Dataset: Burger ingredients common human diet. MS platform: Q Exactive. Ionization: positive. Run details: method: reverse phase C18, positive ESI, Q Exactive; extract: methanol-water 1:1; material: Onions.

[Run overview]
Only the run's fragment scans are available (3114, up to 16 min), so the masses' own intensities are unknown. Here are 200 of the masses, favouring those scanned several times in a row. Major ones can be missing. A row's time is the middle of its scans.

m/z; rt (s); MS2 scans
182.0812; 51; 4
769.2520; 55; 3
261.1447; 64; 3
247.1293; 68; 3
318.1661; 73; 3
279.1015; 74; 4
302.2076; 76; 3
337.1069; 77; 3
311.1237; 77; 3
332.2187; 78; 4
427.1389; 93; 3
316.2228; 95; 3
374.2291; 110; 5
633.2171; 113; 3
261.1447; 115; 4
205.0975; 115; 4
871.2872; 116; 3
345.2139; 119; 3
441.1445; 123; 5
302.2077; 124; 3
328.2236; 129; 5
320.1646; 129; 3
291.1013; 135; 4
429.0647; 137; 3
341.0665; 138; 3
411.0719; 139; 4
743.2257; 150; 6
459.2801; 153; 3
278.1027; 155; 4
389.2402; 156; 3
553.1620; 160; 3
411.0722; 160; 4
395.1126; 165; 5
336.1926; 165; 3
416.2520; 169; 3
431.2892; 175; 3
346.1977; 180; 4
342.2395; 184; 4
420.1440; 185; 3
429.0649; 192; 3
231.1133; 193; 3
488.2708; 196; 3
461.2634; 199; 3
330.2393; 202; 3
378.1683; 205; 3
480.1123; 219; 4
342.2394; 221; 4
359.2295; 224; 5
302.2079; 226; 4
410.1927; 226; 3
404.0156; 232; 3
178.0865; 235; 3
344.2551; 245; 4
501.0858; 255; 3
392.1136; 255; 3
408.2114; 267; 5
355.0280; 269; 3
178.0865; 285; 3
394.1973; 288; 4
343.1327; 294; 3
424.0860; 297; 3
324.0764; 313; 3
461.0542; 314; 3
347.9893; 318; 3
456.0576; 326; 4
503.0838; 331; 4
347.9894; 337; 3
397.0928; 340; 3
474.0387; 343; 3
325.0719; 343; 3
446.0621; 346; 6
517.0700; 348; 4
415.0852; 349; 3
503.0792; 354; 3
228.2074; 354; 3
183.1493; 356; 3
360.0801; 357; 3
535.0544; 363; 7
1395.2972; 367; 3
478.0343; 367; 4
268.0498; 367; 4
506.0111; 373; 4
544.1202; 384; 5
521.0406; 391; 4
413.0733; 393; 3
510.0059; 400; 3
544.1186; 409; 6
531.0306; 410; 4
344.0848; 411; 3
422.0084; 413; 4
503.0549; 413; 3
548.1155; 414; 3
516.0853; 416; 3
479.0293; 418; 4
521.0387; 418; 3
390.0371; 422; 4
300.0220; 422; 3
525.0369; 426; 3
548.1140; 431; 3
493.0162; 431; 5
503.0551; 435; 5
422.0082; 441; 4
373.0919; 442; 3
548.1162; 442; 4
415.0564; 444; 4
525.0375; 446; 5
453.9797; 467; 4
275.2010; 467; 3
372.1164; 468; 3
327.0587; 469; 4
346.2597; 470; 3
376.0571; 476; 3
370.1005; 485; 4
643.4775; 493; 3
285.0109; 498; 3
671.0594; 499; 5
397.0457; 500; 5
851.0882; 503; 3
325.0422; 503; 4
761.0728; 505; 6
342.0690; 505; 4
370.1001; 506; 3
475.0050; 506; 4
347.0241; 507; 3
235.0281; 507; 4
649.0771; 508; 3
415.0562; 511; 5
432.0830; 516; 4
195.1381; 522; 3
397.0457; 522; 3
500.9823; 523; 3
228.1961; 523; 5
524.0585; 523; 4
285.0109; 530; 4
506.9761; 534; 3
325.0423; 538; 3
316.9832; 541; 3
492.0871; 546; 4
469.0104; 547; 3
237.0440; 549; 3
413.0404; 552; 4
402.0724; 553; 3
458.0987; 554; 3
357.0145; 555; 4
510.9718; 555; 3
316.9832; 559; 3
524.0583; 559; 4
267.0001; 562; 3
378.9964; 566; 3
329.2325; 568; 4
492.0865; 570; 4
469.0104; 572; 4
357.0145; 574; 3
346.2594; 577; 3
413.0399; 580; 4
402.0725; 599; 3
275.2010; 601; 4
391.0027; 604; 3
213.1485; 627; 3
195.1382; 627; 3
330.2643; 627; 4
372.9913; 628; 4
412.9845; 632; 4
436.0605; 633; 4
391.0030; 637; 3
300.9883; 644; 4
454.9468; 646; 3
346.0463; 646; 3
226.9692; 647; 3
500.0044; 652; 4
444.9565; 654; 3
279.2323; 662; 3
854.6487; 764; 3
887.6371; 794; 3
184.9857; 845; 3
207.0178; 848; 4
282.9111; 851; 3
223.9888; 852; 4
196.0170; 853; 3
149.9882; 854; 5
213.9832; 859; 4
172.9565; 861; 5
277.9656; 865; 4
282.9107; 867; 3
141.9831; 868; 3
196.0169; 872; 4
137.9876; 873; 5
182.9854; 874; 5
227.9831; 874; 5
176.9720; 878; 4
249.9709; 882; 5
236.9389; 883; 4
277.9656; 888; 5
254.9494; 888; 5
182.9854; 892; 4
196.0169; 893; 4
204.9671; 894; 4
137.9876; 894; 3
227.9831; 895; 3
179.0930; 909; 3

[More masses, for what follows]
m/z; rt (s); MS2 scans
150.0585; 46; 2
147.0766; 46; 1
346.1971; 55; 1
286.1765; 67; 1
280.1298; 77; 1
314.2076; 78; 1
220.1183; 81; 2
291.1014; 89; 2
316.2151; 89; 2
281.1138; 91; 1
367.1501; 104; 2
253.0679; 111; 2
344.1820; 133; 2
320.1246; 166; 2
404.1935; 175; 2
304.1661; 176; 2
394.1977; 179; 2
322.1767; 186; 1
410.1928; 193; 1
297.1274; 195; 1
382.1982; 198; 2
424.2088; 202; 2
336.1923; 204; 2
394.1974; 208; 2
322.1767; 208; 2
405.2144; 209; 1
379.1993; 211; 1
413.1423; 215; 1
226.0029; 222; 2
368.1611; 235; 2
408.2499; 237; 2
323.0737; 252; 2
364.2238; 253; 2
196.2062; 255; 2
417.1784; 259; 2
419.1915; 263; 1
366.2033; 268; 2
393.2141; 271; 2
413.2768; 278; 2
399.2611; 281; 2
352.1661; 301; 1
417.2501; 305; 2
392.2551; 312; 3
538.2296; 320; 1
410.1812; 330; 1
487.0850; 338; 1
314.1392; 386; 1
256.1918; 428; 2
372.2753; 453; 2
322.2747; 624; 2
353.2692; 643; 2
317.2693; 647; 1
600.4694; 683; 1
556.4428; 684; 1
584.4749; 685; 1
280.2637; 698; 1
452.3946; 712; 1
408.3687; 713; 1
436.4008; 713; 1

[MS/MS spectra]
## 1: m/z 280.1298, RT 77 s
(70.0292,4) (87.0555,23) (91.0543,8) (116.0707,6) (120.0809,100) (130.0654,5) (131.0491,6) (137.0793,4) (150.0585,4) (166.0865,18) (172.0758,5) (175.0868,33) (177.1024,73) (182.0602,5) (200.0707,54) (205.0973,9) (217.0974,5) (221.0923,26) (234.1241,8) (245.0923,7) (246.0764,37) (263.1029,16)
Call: Neutral formula C13H17N3O4 ([M+H]+); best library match asparaginyl-phenylalanine, SMILES NC(=O)CC(N)C(=O)NC(Cc1ccccc1)C(=O)O. Class: Organic acids and derivatives / Carboxylic acids and derivatives.
Peak assignments:
70.0292 C3H4NO+
87.0555 C3H7N2O+
91.0543 C7H7+ benzyl/tropylium
120.0809 C8H10N+ phenylalanine immonium
130.0654 C9H8N+
131.0491 C9H7O+
166.0865 C9H12NO2+ (piece *NC(Cc1ccccc1)C(=O)O)
172.0758 C11H10NO+
175.0868 C10H11N2O+
177.1024 C10H13N2O+
182.0602 C12H8NO+
200.0707 C12H10NO2+
217.0974 C12H13N2O2+ loss of CH5NO2
221.0923 C11H13N2O3+ (piece *C(N)C(=O)NC(Cc1ccccc1)C(=O)O)
234.1241 C12H16N3O2+ loss of CH2O2
245.0923 C13H13N2O3+ loss of H2O + NH3
263.1029 C13H15N2O4+ loss of NH3

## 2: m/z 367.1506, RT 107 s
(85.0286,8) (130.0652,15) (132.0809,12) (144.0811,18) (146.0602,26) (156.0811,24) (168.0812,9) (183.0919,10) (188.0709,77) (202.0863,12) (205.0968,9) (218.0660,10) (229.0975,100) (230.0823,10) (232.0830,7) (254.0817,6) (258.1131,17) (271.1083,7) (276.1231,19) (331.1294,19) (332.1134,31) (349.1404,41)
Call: Formula C17H22N2O7, ion [M+H]+. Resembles 1-beta-D-Glucopyranosyl-L-tryptophan (NC(Cc1cn(C2OC(CO)C(O)C(O)C2O)c2ccccc12)C(=O)O) but not peak for peak; possibly an isomer. (Nucleoside and nucleotide analogues).
Peak assignments:
85.0286 C4H5O2+
130.0652 C9H8N+
132.0809 C9H10N+
144.0811 C10H10N+
146.0602 C9H8NO+
156.0811 C11H10N+
168.0812 C12H10N+
183.0919 C12H11N2+
188.0709 C11H10NO2+
202.0863 C12H12NO2+
218.0660 C8H12NO6+
229.0975 C13H13N2O2+
230.0823 C13H12NO3+
258.1131 C15H16NO3+
276.1231 C15H18NO4+ loss of C2H5NO3
332.1134 C17H18NO6+ loss of H2O + NH3

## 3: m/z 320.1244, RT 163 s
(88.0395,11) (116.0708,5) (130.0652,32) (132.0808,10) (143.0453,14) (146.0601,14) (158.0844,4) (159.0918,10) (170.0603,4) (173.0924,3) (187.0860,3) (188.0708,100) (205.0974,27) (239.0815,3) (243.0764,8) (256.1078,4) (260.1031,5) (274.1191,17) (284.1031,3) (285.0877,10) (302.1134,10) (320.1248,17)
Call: Tentatively aspartyltryptophan, NC(CC(=O)O)C(=O)NC(Cc1c[nH]c2ccccc12)C(=O)O or a related isomer (C15H17N3O5, [M+H]+). Class: Carboxylic acids and derivatives.
Peak assignments:
88.0395 C3H6NO2+
116.0708 C5H10NO2+
130.0652 C9H8N+
132.0808 C9H10N+
143.0453 C5H7N2O3+
146.0601 C9H8NO+
159.0918 C10H11N2+
170.0603 C11H8NO+
188.0708 C11H10NO2+
205.0974 C11H13N2O2+
243.0764 C13H11N2O3+ loss of C2H7NO2
260.1031 C13H14N3O3+ loss of C2H4O2
274.1191 C14H16N3O3+ loss of CH2O2
285.0877 C15H13N2O4+ loss of H2O + NH3
302.1134 C15H16N3O4+ loss of H2O
320.1248 C15H18N3O5+ (precursor)

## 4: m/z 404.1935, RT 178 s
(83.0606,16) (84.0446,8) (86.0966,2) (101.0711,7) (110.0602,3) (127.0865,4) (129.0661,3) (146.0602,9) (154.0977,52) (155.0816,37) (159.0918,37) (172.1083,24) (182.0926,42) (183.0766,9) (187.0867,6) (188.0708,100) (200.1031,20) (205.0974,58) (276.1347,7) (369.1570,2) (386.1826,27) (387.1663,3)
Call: Tentatively CC(NC(=O)C(N)CCC(N)=O)C(=O)NC(Cc1c[nH]c2ccccc12)C(=O)O or a related isomer (C19H25N5O5, [M+H]+).
Peak assignments:
83.0606 C4H7N2+
84.0446 C4H6NO+
101.0711 C4H9N2O+
127.0865 C6H11N2O+
146.0602 C9H8NO+
154.0977 C7H12N3O+
155.0816 C7H11N2O2+
159.0918 C10H11N2+
172.1083 C7H14N3O2+
182.0926 C8H12N3O2+
183.0766 C8H11N2O3+
187.0867 C11H11N2O+
188.0708 C11H10NO2+
200.1031 C8H14N3O3+
205.0974 C11H13N2O2+
276.1347 C14H18N3O3+
386.1826 C19H24N5O4+ loss of H2O

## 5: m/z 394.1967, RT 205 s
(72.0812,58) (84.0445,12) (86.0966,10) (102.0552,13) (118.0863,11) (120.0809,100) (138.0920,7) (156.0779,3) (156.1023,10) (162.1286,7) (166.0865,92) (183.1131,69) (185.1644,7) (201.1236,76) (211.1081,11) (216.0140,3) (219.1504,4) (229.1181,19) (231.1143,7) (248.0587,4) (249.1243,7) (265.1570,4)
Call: Level 2: Glu-Val-Phe | C19H27N3O6 | [M+H]+ | CC(C)C(NC(=O)C(N)CCC(=O)O)C(=O)NC(Cc1ccccc1)C(=O)O Regioisomers cannot be ruled out by MS2.
Peak assignments:
72.0812 C4H10N+ valine immonium
84.0445 C4H6NO+
102.0552 C4H8NO2+ (piece *C(N)CCC(=O)O)
120.0809 C8H10N+ phenylalanine immonium
138.0920 C8H12NO+
156.1023 C8H14NO2+
166.0865 C9H12NO2+ (piece *NC(Cc1ccccc1)C(=O)O)
183.1131 C9H15N2O2+
201.1236 C9H17N2O3+ (piece *C(NC(=O)C(N)CCC(=O)O)C(C)C)
211.1081 C10H15N2O3+
229.1181 C10H17N2O4+ (piece *C(=O)C(NC(=O)C(N)CCC(=O)O)C(C)C)

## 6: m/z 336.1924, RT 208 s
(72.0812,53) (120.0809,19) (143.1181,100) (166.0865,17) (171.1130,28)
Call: Tentatively Ala-Val-Phe, CC(N)C(=O)NC(C(=O)NC(Cc1ccccc1)C(=O)O)C(C)C or a related isomer (C17H25N3O4, [M+H]+). Class: Polypeptides.
Peak assignments:
72.0812 C4H10N+
120.0809 C8H10N+
143.1181 C7H15N2O+
166.0865 C9H12NO2+
171.1130 C8H15N2O2+
Ranked candidates for C17H25N3O4 [M+H]+:
Ala-Val-Phe, CC(N)C(=O)NC(C(=O)NC(Cc1ccccc1)C(=O)O)C(C)C 0.25
Val-Ala-Phe, CC(NC(=O)C(N)C(C)C)C(=O)NC(Cc1ccccc1)C(=O)O 0.07
other 0.68

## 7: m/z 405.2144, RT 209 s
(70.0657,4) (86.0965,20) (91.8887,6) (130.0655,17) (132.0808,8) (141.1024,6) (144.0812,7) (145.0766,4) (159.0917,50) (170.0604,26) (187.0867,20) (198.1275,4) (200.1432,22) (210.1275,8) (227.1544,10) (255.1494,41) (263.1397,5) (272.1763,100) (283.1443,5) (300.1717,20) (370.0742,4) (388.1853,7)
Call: Tentatively CCC(C)C(NC(=O)C(N)Cc1c[nH]c2ccccc12)C(=O)NC(CO)C(=O)O or a related isomer (C20H28N4O5, [M+H]+).
Peak assignments:
70.0657 C4H8N+
86.0965 C5H12N+
130.0655 C9H8N+
132.0808 C9H10N+
141.1024 C7H13N2O+
144.0812 C10H10N+
145.0766 C9H9N2+
159.0917 C10H11N2+
170.0604 C11H8NO+
187.0867 C11H11N2O+
198.1275 C14H16N+
200.1432 C14H18N+
210.1275 C15H16N+
227.1544 C15H19N2+
255.1494 C16H19N2O+
263.1397 C14H19N2O3+
272.1763 C16H22N3O+
283.1443 C17H19N2O2+
300.1717 C17H22N3O2+
Ranked candidates for C20H28N4O5 [M+H]+:
CCC(C)C(NC(=O)C(N)Cc1c[nH]c2ccccc12)C(=O)NC(CO)C(=O)O 0.14
CC(C)CC(NC(=O)C(N)Cc1c[nH]c2ccccc12)C(=O)NC(CO)C(=O)O 0.05
other 0.81

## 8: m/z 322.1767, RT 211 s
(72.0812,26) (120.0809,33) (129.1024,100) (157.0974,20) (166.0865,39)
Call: Tentatively Val-Gly-Phe, CC(C)C(N)C(=O)NCC(=O)NC(Cc1ccccc1)C(=O)O or a related isomer (C16H23N3O4, [M+H]+).
Peak assignments:
72.0812 C4H10N+
120.0809 C8H10N+
129.1024 C6H13N2O+
157.0974 C7H13N2O2+
166.0865 C9H12NO2+

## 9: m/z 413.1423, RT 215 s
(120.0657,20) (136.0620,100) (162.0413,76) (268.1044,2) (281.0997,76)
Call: N6-Threonylcarbamoyladenosine, C15H20N6O8, [M+H]+, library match (level 2). SMILES CC(O)C(NC(=O)Nc1ncnc2c1ncn2C1OC(CO)C(O)C1O)C(=O)O. Belongs to Nucleosides, nucleotides, and analogues > Purine nucleosides.
Peak assignments:
120.0657 C4H10NO3+ (piece *NC(C(=O)O)C(C)O)
136.0620 C5H6N5+ protonated adenine
162.0413 C6H4N5O+
281.0997 C10H13N6O4+ (piece *n1cnc2c(NC(=O)NC(C(=O)O)C(C)O)ncnc21)

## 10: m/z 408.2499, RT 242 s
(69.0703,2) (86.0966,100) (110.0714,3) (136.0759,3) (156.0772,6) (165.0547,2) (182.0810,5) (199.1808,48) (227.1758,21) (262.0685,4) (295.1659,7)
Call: Tentatively Ile-Ile-Tyr, CCC(C)C(N)C(=O)NC(C(=O)NC(Cc1ccc(O)cc1)C(=O)O)C(C)CC or a related isomer (C21H33N3O5, [M+H]+). Class: Polypeptides.
Peak assignments:
86.0966 C5H12N+
156.0772 C6H10N3O2+
182.0810 C9H12NO3+
199.1808 C11H23N2O+
227.1758 C12H23N2O2+
295.1659 C15H23N2O4+
Ranked candidates for C21H33N3O5 [M+H]+:
Ile-Ile-Tyr, CCC(C)C(N)C(=O)NC(C(=O)NC(Cc1ccc(O)cc1)C(=O)O)C(C)CC 0.14
Ile-Leu-Tyr, CCC(C)C(N)C(=O)NC(CC(C)C)C(=O)NC(Cc1ccc(O)cc1)C(=O)O 0.08
Leu-Leu-Tyr, CC(C)CC(N)C(=O)NC(CC(C)C)C(=O)NC(Cc1ccc(O)cc1)C(=O)O 0.06
Leu-Ile-Tyr, CCC(C)C(NC(=O)C(N)CC(C)C)C(=O)NC(Cc1ccc(O)cc1)C(=O)O 0.06
other 0.66

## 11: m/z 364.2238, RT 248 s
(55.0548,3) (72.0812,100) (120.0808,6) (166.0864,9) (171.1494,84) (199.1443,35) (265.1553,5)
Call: [M+H]+ of C19H29N3O4; probably Val-Val-Phe, CC(C)C(N)C(=O)NC(C(=O)NC(Cc1ccccc1)C(=O)O)C(C)C or a near isomer. Class: Polypeptides.
Peak assignments:
72.0812 C4H10N+
120.0808 C8H10N+
166.0864 C9H12NO2+
171.1494 C9H19N2O+
199.1443 C10H19N2O2+
265.1553 C14H21N2O3+ loss of C5H9NO

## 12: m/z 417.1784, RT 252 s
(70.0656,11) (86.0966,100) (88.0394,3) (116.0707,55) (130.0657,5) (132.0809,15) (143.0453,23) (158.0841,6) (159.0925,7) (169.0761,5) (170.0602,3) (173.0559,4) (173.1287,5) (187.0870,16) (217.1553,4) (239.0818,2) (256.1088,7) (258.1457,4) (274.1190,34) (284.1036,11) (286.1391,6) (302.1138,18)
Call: [M+H]+ of C20H24N4O6; probably NC(CC(=O)O)C(=O)NC(Cc1c[nH]c2ccccc12)C(=O)N1CCCC1C(=O)O or a near isomer. Class: Carboxylic acids and derivatives.
Peak assignments:
70.0656 C4H8N+
86.0966 C5H12N+
116.0707 C5H10NO2+
130.0657 C9H8N+
132.0809 C9H10N+
143.0453 C5H7N2O3+
159.0925 C10H11N2+
169.0761 C11H9N2+
173.1287 C8H17N2O2+
187.0870 C11H11N2O+
256.1088 C14H14N3O2+
274.1190 C14H16N3O3+
284.1036 C15H14N3O3+
286.1391 C12H20N3O5+
302.1138 C15H16N3O4+

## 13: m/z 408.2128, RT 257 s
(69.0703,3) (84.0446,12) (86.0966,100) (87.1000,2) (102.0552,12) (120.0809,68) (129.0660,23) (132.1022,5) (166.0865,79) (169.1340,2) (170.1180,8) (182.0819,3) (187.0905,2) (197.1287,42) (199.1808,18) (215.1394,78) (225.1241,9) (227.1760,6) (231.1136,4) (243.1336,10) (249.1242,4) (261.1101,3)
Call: Tentatively Glu-Ile-Phe, CCC(C)C(NC(=O)C(N)CCC(=O)O)C(=O)NC(Cc1ccccc1)C(=O)O or a related isomer (C20H29N3O6, [M+H]+).
Peak assignments:
84.0446 C4H6NO+
86.0966 C5H12N+
102.0552 C4H8NO2+
120.0809 C8H10N+
129.0660 C5H9N2O2+
132.1022 C6H14NO2+
166.0865 C9H12NO2+
170.1180 C9H16NO2+
197.1287 C10H17N2O2+
199.1808 C11H23N2O+
215.1394 C10H19N2O3+
225.1241 C11H17N2O3+
227.1760 C12H23N2O2+
243.1336 C11H19N2O4+

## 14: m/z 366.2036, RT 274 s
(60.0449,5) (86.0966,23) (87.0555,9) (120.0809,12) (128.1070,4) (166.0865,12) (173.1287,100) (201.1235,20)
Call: Tentatively Ser-Leu-Phe, CC(C)CC(NC(=O)C(N)CO)C(=O)NC(Cc1ccccc1)C(=O)O or a related isomer (C18H27N3O5, [M+H]+). Class: Polypeptides.
Peak assignments:
60.0449 C2H6NO+
86.0966 C5H12N+
87.0555 C3H7N2O+
120.0809 C8H10N+
166.0865 C9H12NO2+
173.1287 C8H17N2O2+
201.1235 C9H17N2O3+
Ranked candidates for C18H27N3O5 [M+H]+:
Ser-Leu-Phe, CC(C)CC(NC(=O)C(N)CO)C(=O)NC(Cc1ccccc1)C(=O)O 0.26
Ser-Ile-Phe, CCC(C)C(NC(=O)C(N)CO)C(=O)NC(Cc1ccccc1)C(=O)O 0.07
other 0.67

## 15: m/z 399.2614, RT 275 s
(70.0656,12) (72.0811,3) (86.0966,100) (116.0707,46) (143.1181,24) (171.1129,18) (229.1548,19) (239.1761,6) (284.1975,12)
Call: Tentatively Ile-Gly-Leu-Pro, CCC(C)C(N)C(=O)NCC(=O)NC(CC(C)C)C(=O)N1CCCC1C(=O)O or a related isomer (C19H34N4O5, [M+H]+).
Peak assignments:
70.0656 C4H8N+
86.0966 C5H12N+
116.0707 C5H10NO2+
143.1181 C7H15N2O+
171.1129 C8H15N2O2+
229.1548 C11H21N2O3+
239.1761 C13H23N2O2+
284.1975 C14H26N3O3+

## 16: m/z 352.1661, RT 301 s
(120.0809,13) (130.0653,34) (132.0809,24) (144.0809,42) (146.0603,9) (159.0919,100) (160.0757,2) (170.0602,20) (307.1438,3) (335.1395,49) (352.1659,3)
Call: Level 2: Trp-Phe | C20H21N3O3 | [M+H]+ | O=C(NC(Cc1ccccc1)C(=O)O)C(N)Cc1c[nH]c2ccccc12.
Peak assignments:
120.0809 C8H10N+ phenylalanine immonium
130.0653 C9H8N+ indolylmethyl (quinolinium)
132.0809 C9H10N+ (piece *Cc1c[nH]c2ccccc12)
144.0809 C10H10N+
146.0603 C9H8NO+
159.0919 C10H11N2+ tryptophan immonium
160.0757 C10H10NO+
170.0602 C11H8NO+
307.1438 C19H19N2O2+ loss of CH3NO
335.1395 C20H19N2O3+ loss of NH3
352.1659 C20H22N3O3+ (precursor)

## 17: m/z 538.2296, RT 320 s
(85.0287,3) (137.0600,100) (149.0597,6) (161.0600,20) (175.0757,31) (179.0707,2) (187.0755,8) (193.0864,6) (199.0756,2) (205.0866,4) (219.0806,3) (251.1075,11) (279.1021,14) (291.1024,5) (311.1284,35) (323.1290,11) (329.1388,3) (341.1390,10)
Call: Tentatively COc1cc(C2Oc3c(OC)cc(C=CCO)cc3C2COC2OC(CO)C(O)C(O)C2O)ccc1O or a related isomer (C26H32O11, [M+NH4]+). Class: 2-arylbenzofuran flavonoids.
Peak assignments:
137.0600 C8H9O2+
149.0597 C9H9O2+
161.0600 C10H9O2+
175.0757 C11H11O2+
187.0755 C12H11O2+
193.0864 C11H13O3+
205.0866 C12H13O3+
251.1075 C17H15O2+
279.1021 C18H15O3+
291.1024 C19H15O3+
311.1284 C19H19O4+
341.1390 C20H21O5+

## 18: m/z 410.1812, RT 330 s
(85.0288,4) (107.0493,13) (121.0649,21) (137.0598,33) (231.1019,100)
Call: Tentatively Dihydroresveratrol 3-O-glucoside, OCC1OC(Oc2cc(O)cc(CCc3ccc(O)cc3)c2)C(O)C(O)C1O or a related isomer (C20H24O8, [M+NH4]+). Class: Stilbenes.
Peak assignments:
107.0493 C7H7O+
121.0649 C8H9O+
137.0598 C8H9O2+
231.1019 C14H15O3+
Ranked candidates for C20H24O8 [M+NH4]+:
Dihydroresveratrol 3-O-glucoside, OCC1OC(Oc2cc(O)cc(CCc3ccc(O)cc3)c2)C(O)C(O)C1O 0.27
OCC1OC(Oc2ccc(CCc3cc(O)cc(O)c3)cc2)C(O)C(O)C1O 0.05
other 0.68

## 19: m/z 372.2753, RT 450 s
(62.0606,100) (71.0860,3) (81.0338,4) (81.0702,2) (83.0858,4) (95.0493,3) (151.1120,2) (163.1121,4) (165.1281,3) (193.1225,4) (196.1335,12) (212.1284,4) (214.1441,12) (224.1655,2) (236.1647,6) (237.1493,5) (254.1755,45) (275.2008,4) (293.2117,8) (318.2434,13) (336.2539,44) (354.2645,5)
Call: Tentatively the lipid NAE 18:2;O3 (C20H37NO5, [M+H]+).
Peak assignments:
62.0606 C2H8NO+
81.0338 C5H5O+
196.1335 C11H18NO2+
212.1284 C11H18NO3+
214.1441 C11H20NO3+
254.1755 C14H24NO3+
275.2008 C18H27O2+
293.2117 C18H29O3+
318.2434 C20H32NO2+ loss of 3 H2O
336.2539 C20H34NO3+ loss of 2 H2O
354.2645 C20H36NO4+ loss of H2O

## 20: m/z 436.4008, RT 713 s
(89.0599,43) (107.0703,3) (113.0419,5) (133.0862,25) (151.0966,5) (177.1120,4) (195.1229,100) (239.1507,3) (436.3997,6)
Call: Tentatively 2-[2-[2-(2-hexadecoxyethoxy)ethoxy]ethoxy]ethanol, CCCCCCCCCCCCCCCCOCCOCCOCCOCCO or a related isomer (C24H50O5, [M+NH4]+).
Peak assignments:
151.0966 C6H15O4+
195.1229 C8H19O5+
436.3997 C24H54NO5+ (precursor)

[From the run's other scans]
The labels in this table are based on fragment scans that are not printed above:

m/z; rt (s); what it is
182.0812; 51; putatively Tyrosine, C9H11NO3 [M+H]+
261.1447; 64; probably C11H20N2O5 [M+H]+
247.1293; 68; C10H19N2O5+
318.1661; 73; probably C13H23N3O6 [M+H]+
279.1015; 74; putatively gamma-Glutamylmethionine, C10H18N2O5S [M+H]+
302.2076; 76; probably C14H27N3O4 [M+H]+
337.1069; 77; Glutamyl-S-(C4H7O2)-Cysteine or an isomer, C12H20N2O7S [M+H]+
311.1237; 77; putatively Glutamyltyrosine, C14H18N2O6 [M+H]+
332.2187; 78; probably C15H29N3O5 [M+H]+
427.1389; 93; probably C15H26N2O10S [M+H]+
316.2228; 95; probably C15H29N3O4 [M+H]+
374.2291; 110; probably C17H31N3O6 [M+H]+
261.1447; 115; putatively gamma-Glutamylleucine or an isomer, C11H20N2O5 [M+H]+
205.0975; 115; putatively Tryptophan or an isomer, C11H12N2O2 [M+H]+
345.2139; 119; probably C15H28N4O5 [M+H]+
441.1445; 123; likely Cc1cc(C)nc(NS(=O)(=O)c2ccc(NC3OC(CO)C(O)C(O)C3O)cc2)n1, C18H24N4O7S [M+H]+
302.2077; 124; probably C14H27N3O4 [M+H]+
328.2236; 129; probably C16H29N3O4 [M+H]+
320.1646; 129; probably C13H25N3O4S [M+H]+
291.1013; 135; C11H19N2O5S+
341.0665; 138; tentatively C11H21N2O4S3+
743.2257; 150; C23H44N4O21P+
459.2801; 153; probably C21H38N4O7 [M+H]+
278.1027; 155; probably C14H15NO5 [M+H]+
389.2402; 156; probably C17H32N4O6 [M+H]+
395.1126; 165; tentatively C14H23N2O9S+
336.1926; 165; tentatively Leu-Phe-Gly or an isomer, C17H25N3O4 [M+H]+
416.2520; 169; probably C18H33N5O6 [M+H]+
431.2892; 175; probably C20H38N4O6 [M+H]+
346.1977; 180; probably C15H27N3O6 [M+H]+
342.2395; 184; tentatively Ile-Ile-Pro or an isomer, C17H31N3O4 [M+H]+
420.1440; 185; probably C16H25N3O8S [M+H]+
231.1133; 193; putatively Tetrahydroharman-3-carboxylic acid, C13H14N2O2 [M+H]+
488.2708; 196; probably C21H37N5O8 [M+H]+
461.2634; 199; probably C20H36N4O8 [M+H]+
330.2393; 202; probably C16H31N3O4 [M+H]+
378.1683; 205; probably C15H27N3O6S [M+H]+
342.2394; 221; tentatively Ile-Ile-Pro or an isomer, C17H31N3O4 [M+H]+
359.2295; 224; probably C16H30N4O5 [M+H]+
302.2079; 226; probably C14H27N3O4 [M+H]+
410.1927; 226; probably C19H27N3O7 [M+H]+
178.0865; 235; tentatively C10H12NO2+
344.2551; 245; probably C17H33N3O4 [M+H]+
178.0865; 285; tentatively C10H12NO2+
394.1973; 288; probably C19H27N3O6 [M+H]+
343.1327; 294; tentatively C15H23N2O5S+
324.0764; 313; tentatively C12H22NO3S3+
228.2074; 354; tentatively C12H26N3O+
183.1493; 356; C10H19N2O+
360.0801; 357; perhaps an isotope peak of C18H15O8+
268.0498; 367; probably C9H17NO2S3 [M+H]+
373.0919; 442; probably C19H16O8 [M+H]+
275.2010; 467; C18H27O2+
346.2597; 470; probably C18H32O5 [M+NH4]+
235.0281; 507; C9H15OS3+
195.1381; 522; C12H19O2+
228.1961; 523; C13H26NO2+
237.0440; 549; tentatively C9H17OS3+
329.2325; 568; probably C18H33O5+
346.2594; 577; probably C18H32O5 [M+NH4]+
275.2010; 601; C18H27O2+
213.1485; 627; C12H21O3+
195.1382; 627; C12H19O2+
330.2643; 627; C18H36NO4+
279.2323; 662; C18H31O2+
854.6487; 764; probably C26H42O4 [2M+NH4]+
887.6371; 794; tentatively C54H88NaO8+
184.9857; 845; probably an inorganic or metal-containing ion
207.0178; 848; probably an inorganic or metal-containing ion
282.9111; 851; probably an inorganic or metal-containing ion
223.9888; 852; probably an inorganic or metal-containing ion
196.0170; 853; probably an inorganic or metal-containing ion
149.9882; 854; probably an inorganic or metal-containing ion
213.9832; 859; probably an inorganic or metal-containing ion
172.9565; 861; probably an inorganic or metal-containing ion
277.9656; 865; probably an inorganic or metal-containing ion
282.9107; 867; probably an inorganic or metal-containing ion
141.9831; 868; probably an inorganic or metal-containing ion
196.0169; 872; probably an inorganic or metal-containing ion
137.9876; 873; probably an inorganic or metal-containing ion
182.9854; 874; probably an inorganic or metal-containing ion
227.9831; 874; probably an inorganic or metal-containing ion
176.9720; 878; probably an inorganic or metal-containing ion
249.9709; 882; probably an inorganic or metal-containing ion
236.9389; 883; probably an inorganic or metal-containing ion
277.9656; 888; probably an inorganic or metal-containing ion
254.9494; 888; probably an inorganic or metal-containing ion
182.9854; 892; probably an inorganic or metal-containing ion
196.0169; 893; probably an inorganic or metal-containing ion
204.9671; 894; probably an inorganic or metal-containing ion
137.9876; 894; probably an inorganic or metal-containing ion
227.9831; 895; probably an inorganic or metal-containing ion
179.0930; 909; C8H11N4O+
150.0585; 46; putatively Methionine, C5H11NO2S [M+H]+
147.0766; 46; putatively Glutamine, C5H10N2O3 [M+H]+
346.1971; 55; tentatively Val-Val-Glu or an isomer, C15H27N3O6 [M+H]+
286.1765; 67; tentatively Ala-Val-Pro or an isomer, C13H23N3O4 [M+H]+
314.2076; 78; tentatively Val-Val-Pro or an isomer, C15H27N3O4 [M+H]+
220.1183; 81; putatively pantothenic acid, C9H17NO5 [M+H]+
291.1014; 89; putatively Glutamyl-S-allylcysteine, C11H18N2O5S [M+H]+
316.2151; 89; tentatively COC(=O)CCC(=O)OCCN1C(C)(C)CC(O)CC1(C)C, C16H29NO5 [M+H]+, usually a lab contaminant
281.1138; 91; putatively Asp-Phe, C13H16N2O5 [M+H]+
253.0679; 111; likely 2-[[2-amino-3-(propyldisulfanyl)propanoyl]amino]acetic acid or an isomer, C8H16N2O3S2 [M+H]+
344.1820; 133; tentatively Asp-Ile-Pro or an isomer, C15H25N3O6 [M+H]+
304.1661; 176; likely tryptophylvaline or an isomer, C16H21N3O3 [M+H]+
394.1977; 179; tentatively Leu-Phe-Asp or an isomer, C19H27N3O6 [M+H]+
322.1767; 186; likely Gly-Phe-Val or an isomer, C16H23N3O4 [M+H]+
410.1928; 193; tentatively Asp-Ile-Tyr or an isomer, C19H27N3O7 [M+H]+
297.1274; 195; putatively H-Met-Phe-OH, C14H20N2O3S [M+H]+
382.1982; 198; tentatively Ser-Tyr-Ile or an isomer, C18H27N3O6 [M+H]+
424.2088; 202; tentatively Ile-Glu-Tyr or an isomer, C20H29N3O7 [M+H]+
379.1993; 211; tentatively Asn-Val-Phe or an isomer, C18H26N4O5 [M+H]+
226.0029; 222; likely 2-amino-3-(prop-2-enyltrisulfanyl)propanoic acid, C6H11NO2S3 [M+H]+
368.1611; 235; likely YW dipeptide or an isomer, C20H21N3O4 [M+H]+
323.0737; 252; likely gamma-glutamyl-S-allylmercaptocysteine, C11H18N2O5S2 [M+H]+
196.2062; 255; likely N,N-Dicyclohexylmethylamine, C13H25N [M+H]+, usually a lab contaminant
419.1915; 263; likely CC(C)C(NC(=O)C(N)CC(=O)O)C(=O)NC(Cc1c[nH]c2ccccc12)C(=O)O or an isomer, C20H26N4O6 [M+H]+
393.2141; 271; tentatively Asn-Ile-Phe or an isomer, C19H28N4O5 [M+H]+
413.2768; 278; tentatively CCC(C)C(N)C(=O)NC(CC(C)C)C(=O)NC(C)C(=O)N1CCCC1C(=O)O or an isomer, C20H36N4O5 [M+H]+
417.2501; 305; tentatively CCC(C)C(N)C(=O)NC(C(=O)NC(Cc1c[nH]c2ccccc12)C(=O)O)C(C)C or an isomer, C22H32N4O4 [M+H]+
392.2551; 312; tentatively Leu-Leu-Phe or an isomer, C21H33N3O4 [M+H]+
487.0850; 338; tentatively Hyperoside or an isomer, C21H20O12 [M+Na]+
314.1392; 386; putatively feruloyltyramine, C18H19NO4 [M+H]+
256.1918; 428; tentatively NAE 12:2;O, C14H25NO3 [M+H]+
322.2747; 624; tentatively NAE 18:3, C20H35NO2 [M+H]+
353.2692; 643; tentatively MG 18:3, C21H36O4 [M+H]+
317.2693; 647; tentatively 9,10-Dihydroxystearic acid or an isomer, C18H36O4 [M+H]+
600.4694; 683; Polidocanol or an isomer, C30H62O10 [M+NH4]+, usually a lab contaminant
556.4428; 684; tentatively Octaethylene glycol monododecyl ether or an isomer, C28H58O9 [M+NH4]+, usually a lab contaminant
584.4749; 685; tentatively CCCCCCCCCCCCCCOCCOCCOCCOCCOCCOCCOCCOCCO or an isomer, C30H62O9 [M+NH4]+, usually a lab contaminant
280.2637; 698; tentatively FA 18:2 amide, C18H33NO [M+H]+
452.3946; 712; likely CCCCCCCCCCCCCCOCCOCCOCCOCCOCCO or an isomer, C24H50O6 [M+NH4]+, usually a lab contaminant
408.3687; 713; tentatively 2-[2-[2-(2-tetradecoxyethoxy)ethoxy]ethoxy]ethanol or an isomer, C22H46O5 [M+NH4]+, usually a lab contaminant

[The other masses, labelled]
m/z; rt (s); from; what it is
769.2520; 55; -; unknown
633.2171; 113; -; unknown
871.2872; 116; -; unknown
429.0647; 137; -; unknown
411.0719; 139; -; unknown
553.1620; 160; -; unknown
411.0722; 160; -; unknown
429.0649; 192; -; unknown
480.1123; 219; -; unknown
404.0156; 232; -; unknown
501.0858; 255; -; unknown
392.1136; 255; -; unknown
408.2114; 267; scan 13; tentatively Glu-Ile-Phe or an isomer, C20H29N3O6 [M+H]+
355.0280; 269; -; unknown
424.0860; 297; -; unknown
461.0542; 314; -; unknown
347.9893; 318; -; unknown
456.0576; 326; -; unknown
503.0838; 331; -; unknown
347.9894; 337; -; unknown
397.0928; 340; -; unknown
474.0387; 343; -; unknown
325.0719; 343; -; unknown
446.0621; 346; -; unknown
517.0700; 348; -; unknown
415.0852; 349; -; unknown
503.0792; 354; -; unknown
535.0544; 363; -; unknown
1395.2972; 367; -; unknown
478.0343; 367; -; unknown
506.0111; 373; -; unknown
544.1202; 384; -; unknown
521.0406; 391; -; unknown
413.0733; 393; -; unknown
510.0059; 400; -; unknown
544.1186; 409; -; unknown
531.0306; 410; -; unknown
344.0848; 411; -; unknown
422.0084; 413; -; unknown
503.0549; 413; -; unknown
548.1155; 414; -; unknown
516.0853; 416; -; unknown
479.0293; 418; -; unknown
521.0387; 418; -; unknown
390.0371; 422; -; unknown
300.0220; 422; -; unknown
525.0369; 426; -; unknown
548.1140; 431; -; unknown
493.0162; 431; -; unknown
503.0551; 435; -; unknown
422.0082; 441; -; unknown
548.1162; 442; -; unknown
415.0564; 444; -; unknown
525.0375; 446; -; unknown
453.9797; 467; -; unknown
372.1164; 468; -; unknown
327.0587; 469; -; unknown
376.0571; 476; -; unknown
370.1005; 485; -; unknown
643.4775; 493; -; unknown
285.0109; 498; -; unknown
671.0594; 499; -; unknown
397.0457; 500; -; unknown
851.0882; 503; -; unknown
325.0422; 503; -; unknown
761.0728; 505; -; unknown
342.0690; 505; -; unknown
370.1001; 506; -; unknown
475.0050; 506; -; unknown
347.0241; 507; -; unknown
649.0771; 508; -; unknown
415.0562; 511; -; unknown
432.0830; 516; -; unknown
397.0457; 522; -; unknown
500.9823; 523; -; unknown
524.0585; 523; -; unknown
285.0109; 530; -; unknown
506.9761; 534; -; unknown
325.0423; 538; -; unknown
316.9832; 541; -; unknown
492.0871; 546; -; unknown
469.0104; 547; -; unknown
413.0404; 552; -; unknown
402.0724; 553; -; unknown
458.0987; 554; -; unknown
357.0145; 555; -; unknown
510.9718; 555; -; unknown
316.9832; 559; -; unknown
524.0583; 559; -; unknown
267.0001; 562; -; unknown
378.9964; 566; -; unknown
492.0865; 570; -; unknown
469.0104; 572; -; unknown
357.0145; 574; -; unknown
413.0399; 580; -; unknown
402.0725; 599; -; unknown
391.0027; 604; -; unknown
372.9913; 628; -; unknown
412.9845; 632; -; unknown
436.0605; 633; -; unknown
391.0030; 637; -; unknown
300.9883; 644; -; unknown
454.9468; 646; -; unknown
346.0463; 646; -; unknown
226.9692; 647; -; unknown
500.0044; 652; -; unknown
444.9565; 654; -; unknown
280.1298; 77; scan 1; putatively asparaginyl-phenylalanine, C13H17N3O4 [M+H]+
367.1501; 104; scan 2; tentatively 1-beta-D-Glucopyranosyl-L-tryptophan or an isomer, C17H22N2O7 [M+H]+
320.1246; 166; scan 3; tentatively aspartyltryptophan or an isomer, C15H17N3O5 [M+H]+
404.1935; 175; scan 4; tentatively CC(NC(=O)C(N)CCC(N)=O)C(=O)NC(Cc1c[nH]c2ccccc12)C(=O)O or an isomer, C19H25N5O5 [M+H]+
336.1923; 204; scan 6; tentatively Ala-Val-Phe or an isomer, C17H25N3O4 [M+H]+
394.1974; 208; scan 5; putatively Glu-Val-Phe, C19H27N3O6 [M+H]+
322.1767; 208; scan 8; tentatively Val-Gly-Phe or an isomer, C16H23N3O4 [M+H]+
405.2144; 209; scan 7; tentatively CCC(C)C(NC(=O)C(N)Cc1c[nH]c2ccccc12)C(=O)NC(CO)C(=O)O or an isomer, C20H28N4O5 [M+H]+
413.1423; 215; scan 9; putatively N6-Threonylcarbamoyladenosine, C15H20N6O8 [M+H]+
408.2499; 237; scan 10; tentatively Ile-Ile-Tyr or an isomer, C21H33N3O5 [M+H]+
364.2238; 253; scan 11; likely Val-Val-Phe or an isomer, C19H29N3O4 [M+H]+
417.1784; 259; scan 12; likely NC(CC(=O)O)C(=O)NC(Cc1c[nH]c2ccccc12)C(=O)N1CCCC1C(=O)O or an isomer, C20H24N4O6 [M+H]+
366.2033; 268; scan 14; tentatively Ser-Leu-Phe or an isomer, C18H27N3O5 [M+H]+
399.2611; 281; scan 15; tentatively Ile-Gly-Leu-Pro or an isomer, C19H34N4O5 [M+H]+
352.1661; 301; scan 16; putatively Trp-Phe, C20H21N3O3 [M+H]+
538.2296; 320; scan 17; tentatively COc1cc(C2Oc3c(OC)cc(C=CCO)cc3C2COC2OC(CO)C(O)C(O)C2O)ccc1O or an isomer, C26H32O11 [M+NH4]+
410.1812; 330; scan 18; tentatively Dihydroresveratrol 3-O-glucoside or an isomer, C20H24O8 [M+NH4]+
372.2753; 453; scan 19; tentatively NAE 18:2;O3, C20H37NO5 [M+H]+
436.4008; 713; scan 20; tentatively 2-[2-[2-(2-hexadecoxyethoxy)ethoxy]ethoxy]ethanol or an isomer, C24H50O5 [M+NH4]+, usually a lab contaminant

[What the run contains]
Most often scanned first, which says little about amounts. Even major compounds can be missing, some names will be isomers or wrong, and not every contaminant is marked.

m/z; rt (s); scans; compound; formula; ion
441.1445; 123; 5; likely Cc1cc(C)nc(NS(=O)(=O)c2ccc(NC3OC(CO)C(O)C(O)C3O)cc2)n1; C18H24N4O7S; [M+H]+
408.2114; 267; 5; tentatively Glu-Ile-Phe or an isomer; C20H29N3O6; [M+H]+
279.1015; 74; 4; putatively gamma-Glutamylmethionine; C10H18N2O5S; [M+H]+
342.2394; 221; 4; tentatively Ile-Ile-Pro or an isomer; C17H31N3O4; [M+H]+
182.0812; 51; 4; putatively Tyrosine; C9H11NO3; [M+H]+
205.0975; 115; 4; putatively Tryptophan or an isomer; C11H12N2O2; [M+H]+
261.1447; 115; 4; putatively gamma-Glutamylleucine or an isomer; C11H20N2O5; [M+H]+
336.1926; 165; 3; tentatively Leu-Phe-Gly or an isomer; C17H25N3O4; [M+H]+
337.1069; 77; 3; Glutamyl-S-(C4H7O2)-Cysteine or an isomer; C12H20N2O7S; [M+H]+
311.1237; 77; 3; putatively Glutamyltyrosine; C14H18N2O6; [M+H]+
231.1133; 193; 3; putatively Tetrahydroharman-3-carboxylic acid; C13H14N2O2; [M+H]+
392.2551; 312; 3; tentatively Leu-Leu-Phe or an isomer; C21H33N3O4; [M+H]+
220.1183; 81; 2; putatively pantothenic acid; C9H17NO5; [M+H]+
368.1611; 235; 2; likely YW dipeptide or an isomer; C20H21N3O4; [M+H]+
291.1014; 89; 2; putatively Glutamyl-S-allylcysteine; C11H18N2O5S; [M+H]+
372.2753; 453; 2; tentatively NAE 18:2;O3; C20H37NO5; [M+H]+
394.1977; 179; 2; tentatively Leu-Phe-Asp or an isomer; C19H27N3O6; [M+H]+
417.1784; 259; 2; likely NC(CC(=O)O)C(=O)NC(Cc1c[nH]c2ccccc12)C(=O)N1CCCC1C(=O)O or an isomer; C20H24N4O6; [M+H]+
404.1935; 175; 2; tentatively CC(NC(=O)C(N)CCC(N)=O)C(=O)NC(Cc1c[nH]c2ccccc12)C(=O)O or an isomer; C19H25N5O5; [M+H]+
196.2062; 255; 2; likely N,N-Dicyclohexylmethylamine, usually a lab contaminant; C13H25N; [M+H]+
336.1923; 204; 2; tentatively Ala-Val-Phe or an isomer; C17H25N3O4; [M+H]+
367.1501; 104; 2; tentatively 1-beta-D-Glucopyranosyl-L-tryptophan or an isomer; C17H22N2O7; [M+H]+
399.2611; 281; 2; tentatively Ile-Gly-Leu-Pro or an isomer; C19H34N4O5; [M+H]+
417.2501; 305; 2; tentatively CCC(C)C(N)C(=O)NC(C(=O)NC(Cc1c[nH]c2ccccc12)C(=O)O)C(C)C or an isomer; C22H32N4O4; [M+H]+
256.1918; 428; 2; tentatively NAE 12:2;O; C14H25NO3; [M+H]+
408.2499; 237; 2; tentatively Ile-Ile-Tyr or an isomer; C21H33N3O5; [M+H]+
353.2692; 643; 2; tentatively MG 18:3; C21H36O4; [M+H]+
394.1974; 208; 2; putatively Glu-Val-Phe; C19H27N3O6; [M+H]+
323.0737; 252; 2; likely gamma-glutamyl-S-allylmercaptocysteine; C11H18N2O5S2; [M+H]+
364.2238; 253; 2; likely Val-Val-Phe or an isomer; C19H29N3O4; [M+H]+
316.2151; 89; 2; tentatively COC(=O)CCC(=O)OCCN1C(C)(C)CC(O)CC1(C)C, usually a lab contaminant; C16H29NO5; [M+H]+
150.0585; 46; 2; putatively Methionine; C5H11NO2S; [M+H]+
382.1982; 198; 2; tentatively Ser-Tyr-Ile or an isomer; C18H27N3O6; [M+H]+
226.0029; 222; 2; likely 2-amino-3-(prop-2-enyltrisulfanyl)propanoic acid; C6H11NO2S3; [M+H]+
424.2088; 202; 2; tentatively Ile-Glu-Tyr or an isomer; C20H29N3O7; [M+H]+
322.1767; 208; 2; tentatively Val-Gly-Phe or an isomer; C16H23N3O4; [M+H]+
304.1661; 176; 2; likely tryptophylvaline or an isomer; C16H21N3O3; [M+H]+
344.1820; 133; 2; tentatively Asp-Ile-Pro or an isomer; C15H25N3O6; [M+H]+
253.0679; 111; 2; likely 2-[[2-amino-3-(propyldisulfanyl)propanoyl]amino]acetic acid or an isomer; C8H16N2O3S2; [M+H]+
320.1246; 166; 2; tentatively aspartyltryptophan or an isomer; C15H17N3O5; [M+H]+
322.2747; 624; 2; tentatively NAE 18:3; C20H35NO2; [M+H]+
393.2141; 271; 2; tentatively Asn-Ile-Phe or an isomer; C19H28N4O5; [M+H]+
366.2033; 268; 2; tentatively Ser-Leu-Phe or an isomer; C18H27N3O5; [M+H]+
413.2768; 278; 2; tentatively CCC(C)C(N)C(=O)NC(CC(C)C)C(=O)NC(C)C(=O)N1CCCC1C(=O)O or an isomer; C20H36N4O5; [M+H]+
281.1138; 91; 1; putatively Asp-Phe; C13H16N2O5; [M+H]+
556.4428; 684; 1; tentatively Octaethylene glycol monododecyl ether or an isomer, usually a lab contaminant; C28H58O9; [M+NH4]+
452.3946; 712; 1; likely CCCCCCCCCCCCCCOCCOCCOCCOCCOCCO or an isomer, usually a lab contaminant; C24H50O6; [M+NH4]+
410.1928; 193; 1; tentatively Asp-Ile-Tyr or an isomer; C19H27N3O7; [M+H]+
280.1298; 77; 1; putatively asparaginyl-phenylalanine; C13H17N3O4; [M+H]+
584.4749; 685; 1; tentatively CCCCCCCCCCCCCCOCCOCCOCCOCCOCCOCCOCCOCCO or an isomer, usually a lab contaminant; C30H62O9; [M+NH4]+
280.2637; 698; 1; tentatively FA 18:2 amide; C18H33NO; [M+H]+
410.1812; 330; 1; tentatively Dihydroresveratrol 3-O-glucoside or an isomer; C20H24O8; [M+NH4]+
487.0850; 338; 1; tentatively Hyperoside or an isomer; C21H20O12; [M+Na]+
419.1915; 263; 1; likely CC(C)C(NC(=O)C(N)CC(=O)O)C(=O)NC(Cc1c[nH]c2ccccc12)C(=O)O or an isomer; C20H26N4O6; [M+H]+
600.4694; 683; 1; Polidocanol or an isomer, usually a lab contaminant; C30H62O10; [M+NH4]+
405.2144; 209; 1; tentatively CCC(C)C(NC(=O)C(N)Cc1c[nH]c2ccccc12)C(=O)NC(CO)C(=O)O or an isomer; C20H28N4O5; [M+H]+
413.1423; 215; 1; putatively N6-Threonylcarbamoyladenosine; C15H20N6O8; [M+H]+
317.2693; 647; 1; tentatively 9,10-Dihydroxystearic acid or an isomer; C18H36O4; [M+H]+
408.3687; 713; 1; tentatively 2-[2-[2-(2-tetradecoxyethoxy)ethoxy]ethoxy]ethanol or an isomer, usually a lab contaminant; C22H46O5; [M+NH4]+
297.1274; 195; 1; putatively H-Met-Phe-OH; C14H20N2O3S; [M+H]+
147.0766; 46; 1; putatively Glutamine; C5H10N2O3; [M+H]+
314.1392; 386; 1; putatively feruloyltyramine; C18H19NO4; [M+H]+
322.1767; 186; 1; likely Gly-Phe-Val or an isomer; C16H23N3O4; [M+H]+
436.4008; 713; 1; tentatively 2-[2-[2-(2-hexadecoxyethoxy)ethoxy]ethoxy]ethanol or an isomer, usually a lab contaminant; C24H50O5; [M+NH4]+
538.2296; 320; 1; tentatively COc1cc(C2Oc3c(OC)cc(C=CCO)cc3C2COC2OC(CO)C(O)C(O)C2O)ccc1O or an isomer; C26H32O11; [M+NH4]+
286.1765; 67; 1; tentatively Ala-Val-Pro or an isomer; C13H23N3O4; [M+H]+
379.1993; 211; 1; tentatively Asn-Val-Phe or an isomer; C18H26N4O5; [M+H]+
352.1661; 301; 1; putatively Trp-Phe; C20H21N3O3; [M+H]+
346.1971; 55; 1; tentatively Val-Val-Glu or an isomer; C15H27N3O6; [M+H]+
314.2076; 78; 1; tentatively Val-Val-Pro or an isomer; C15H27N3O4; [M+H]+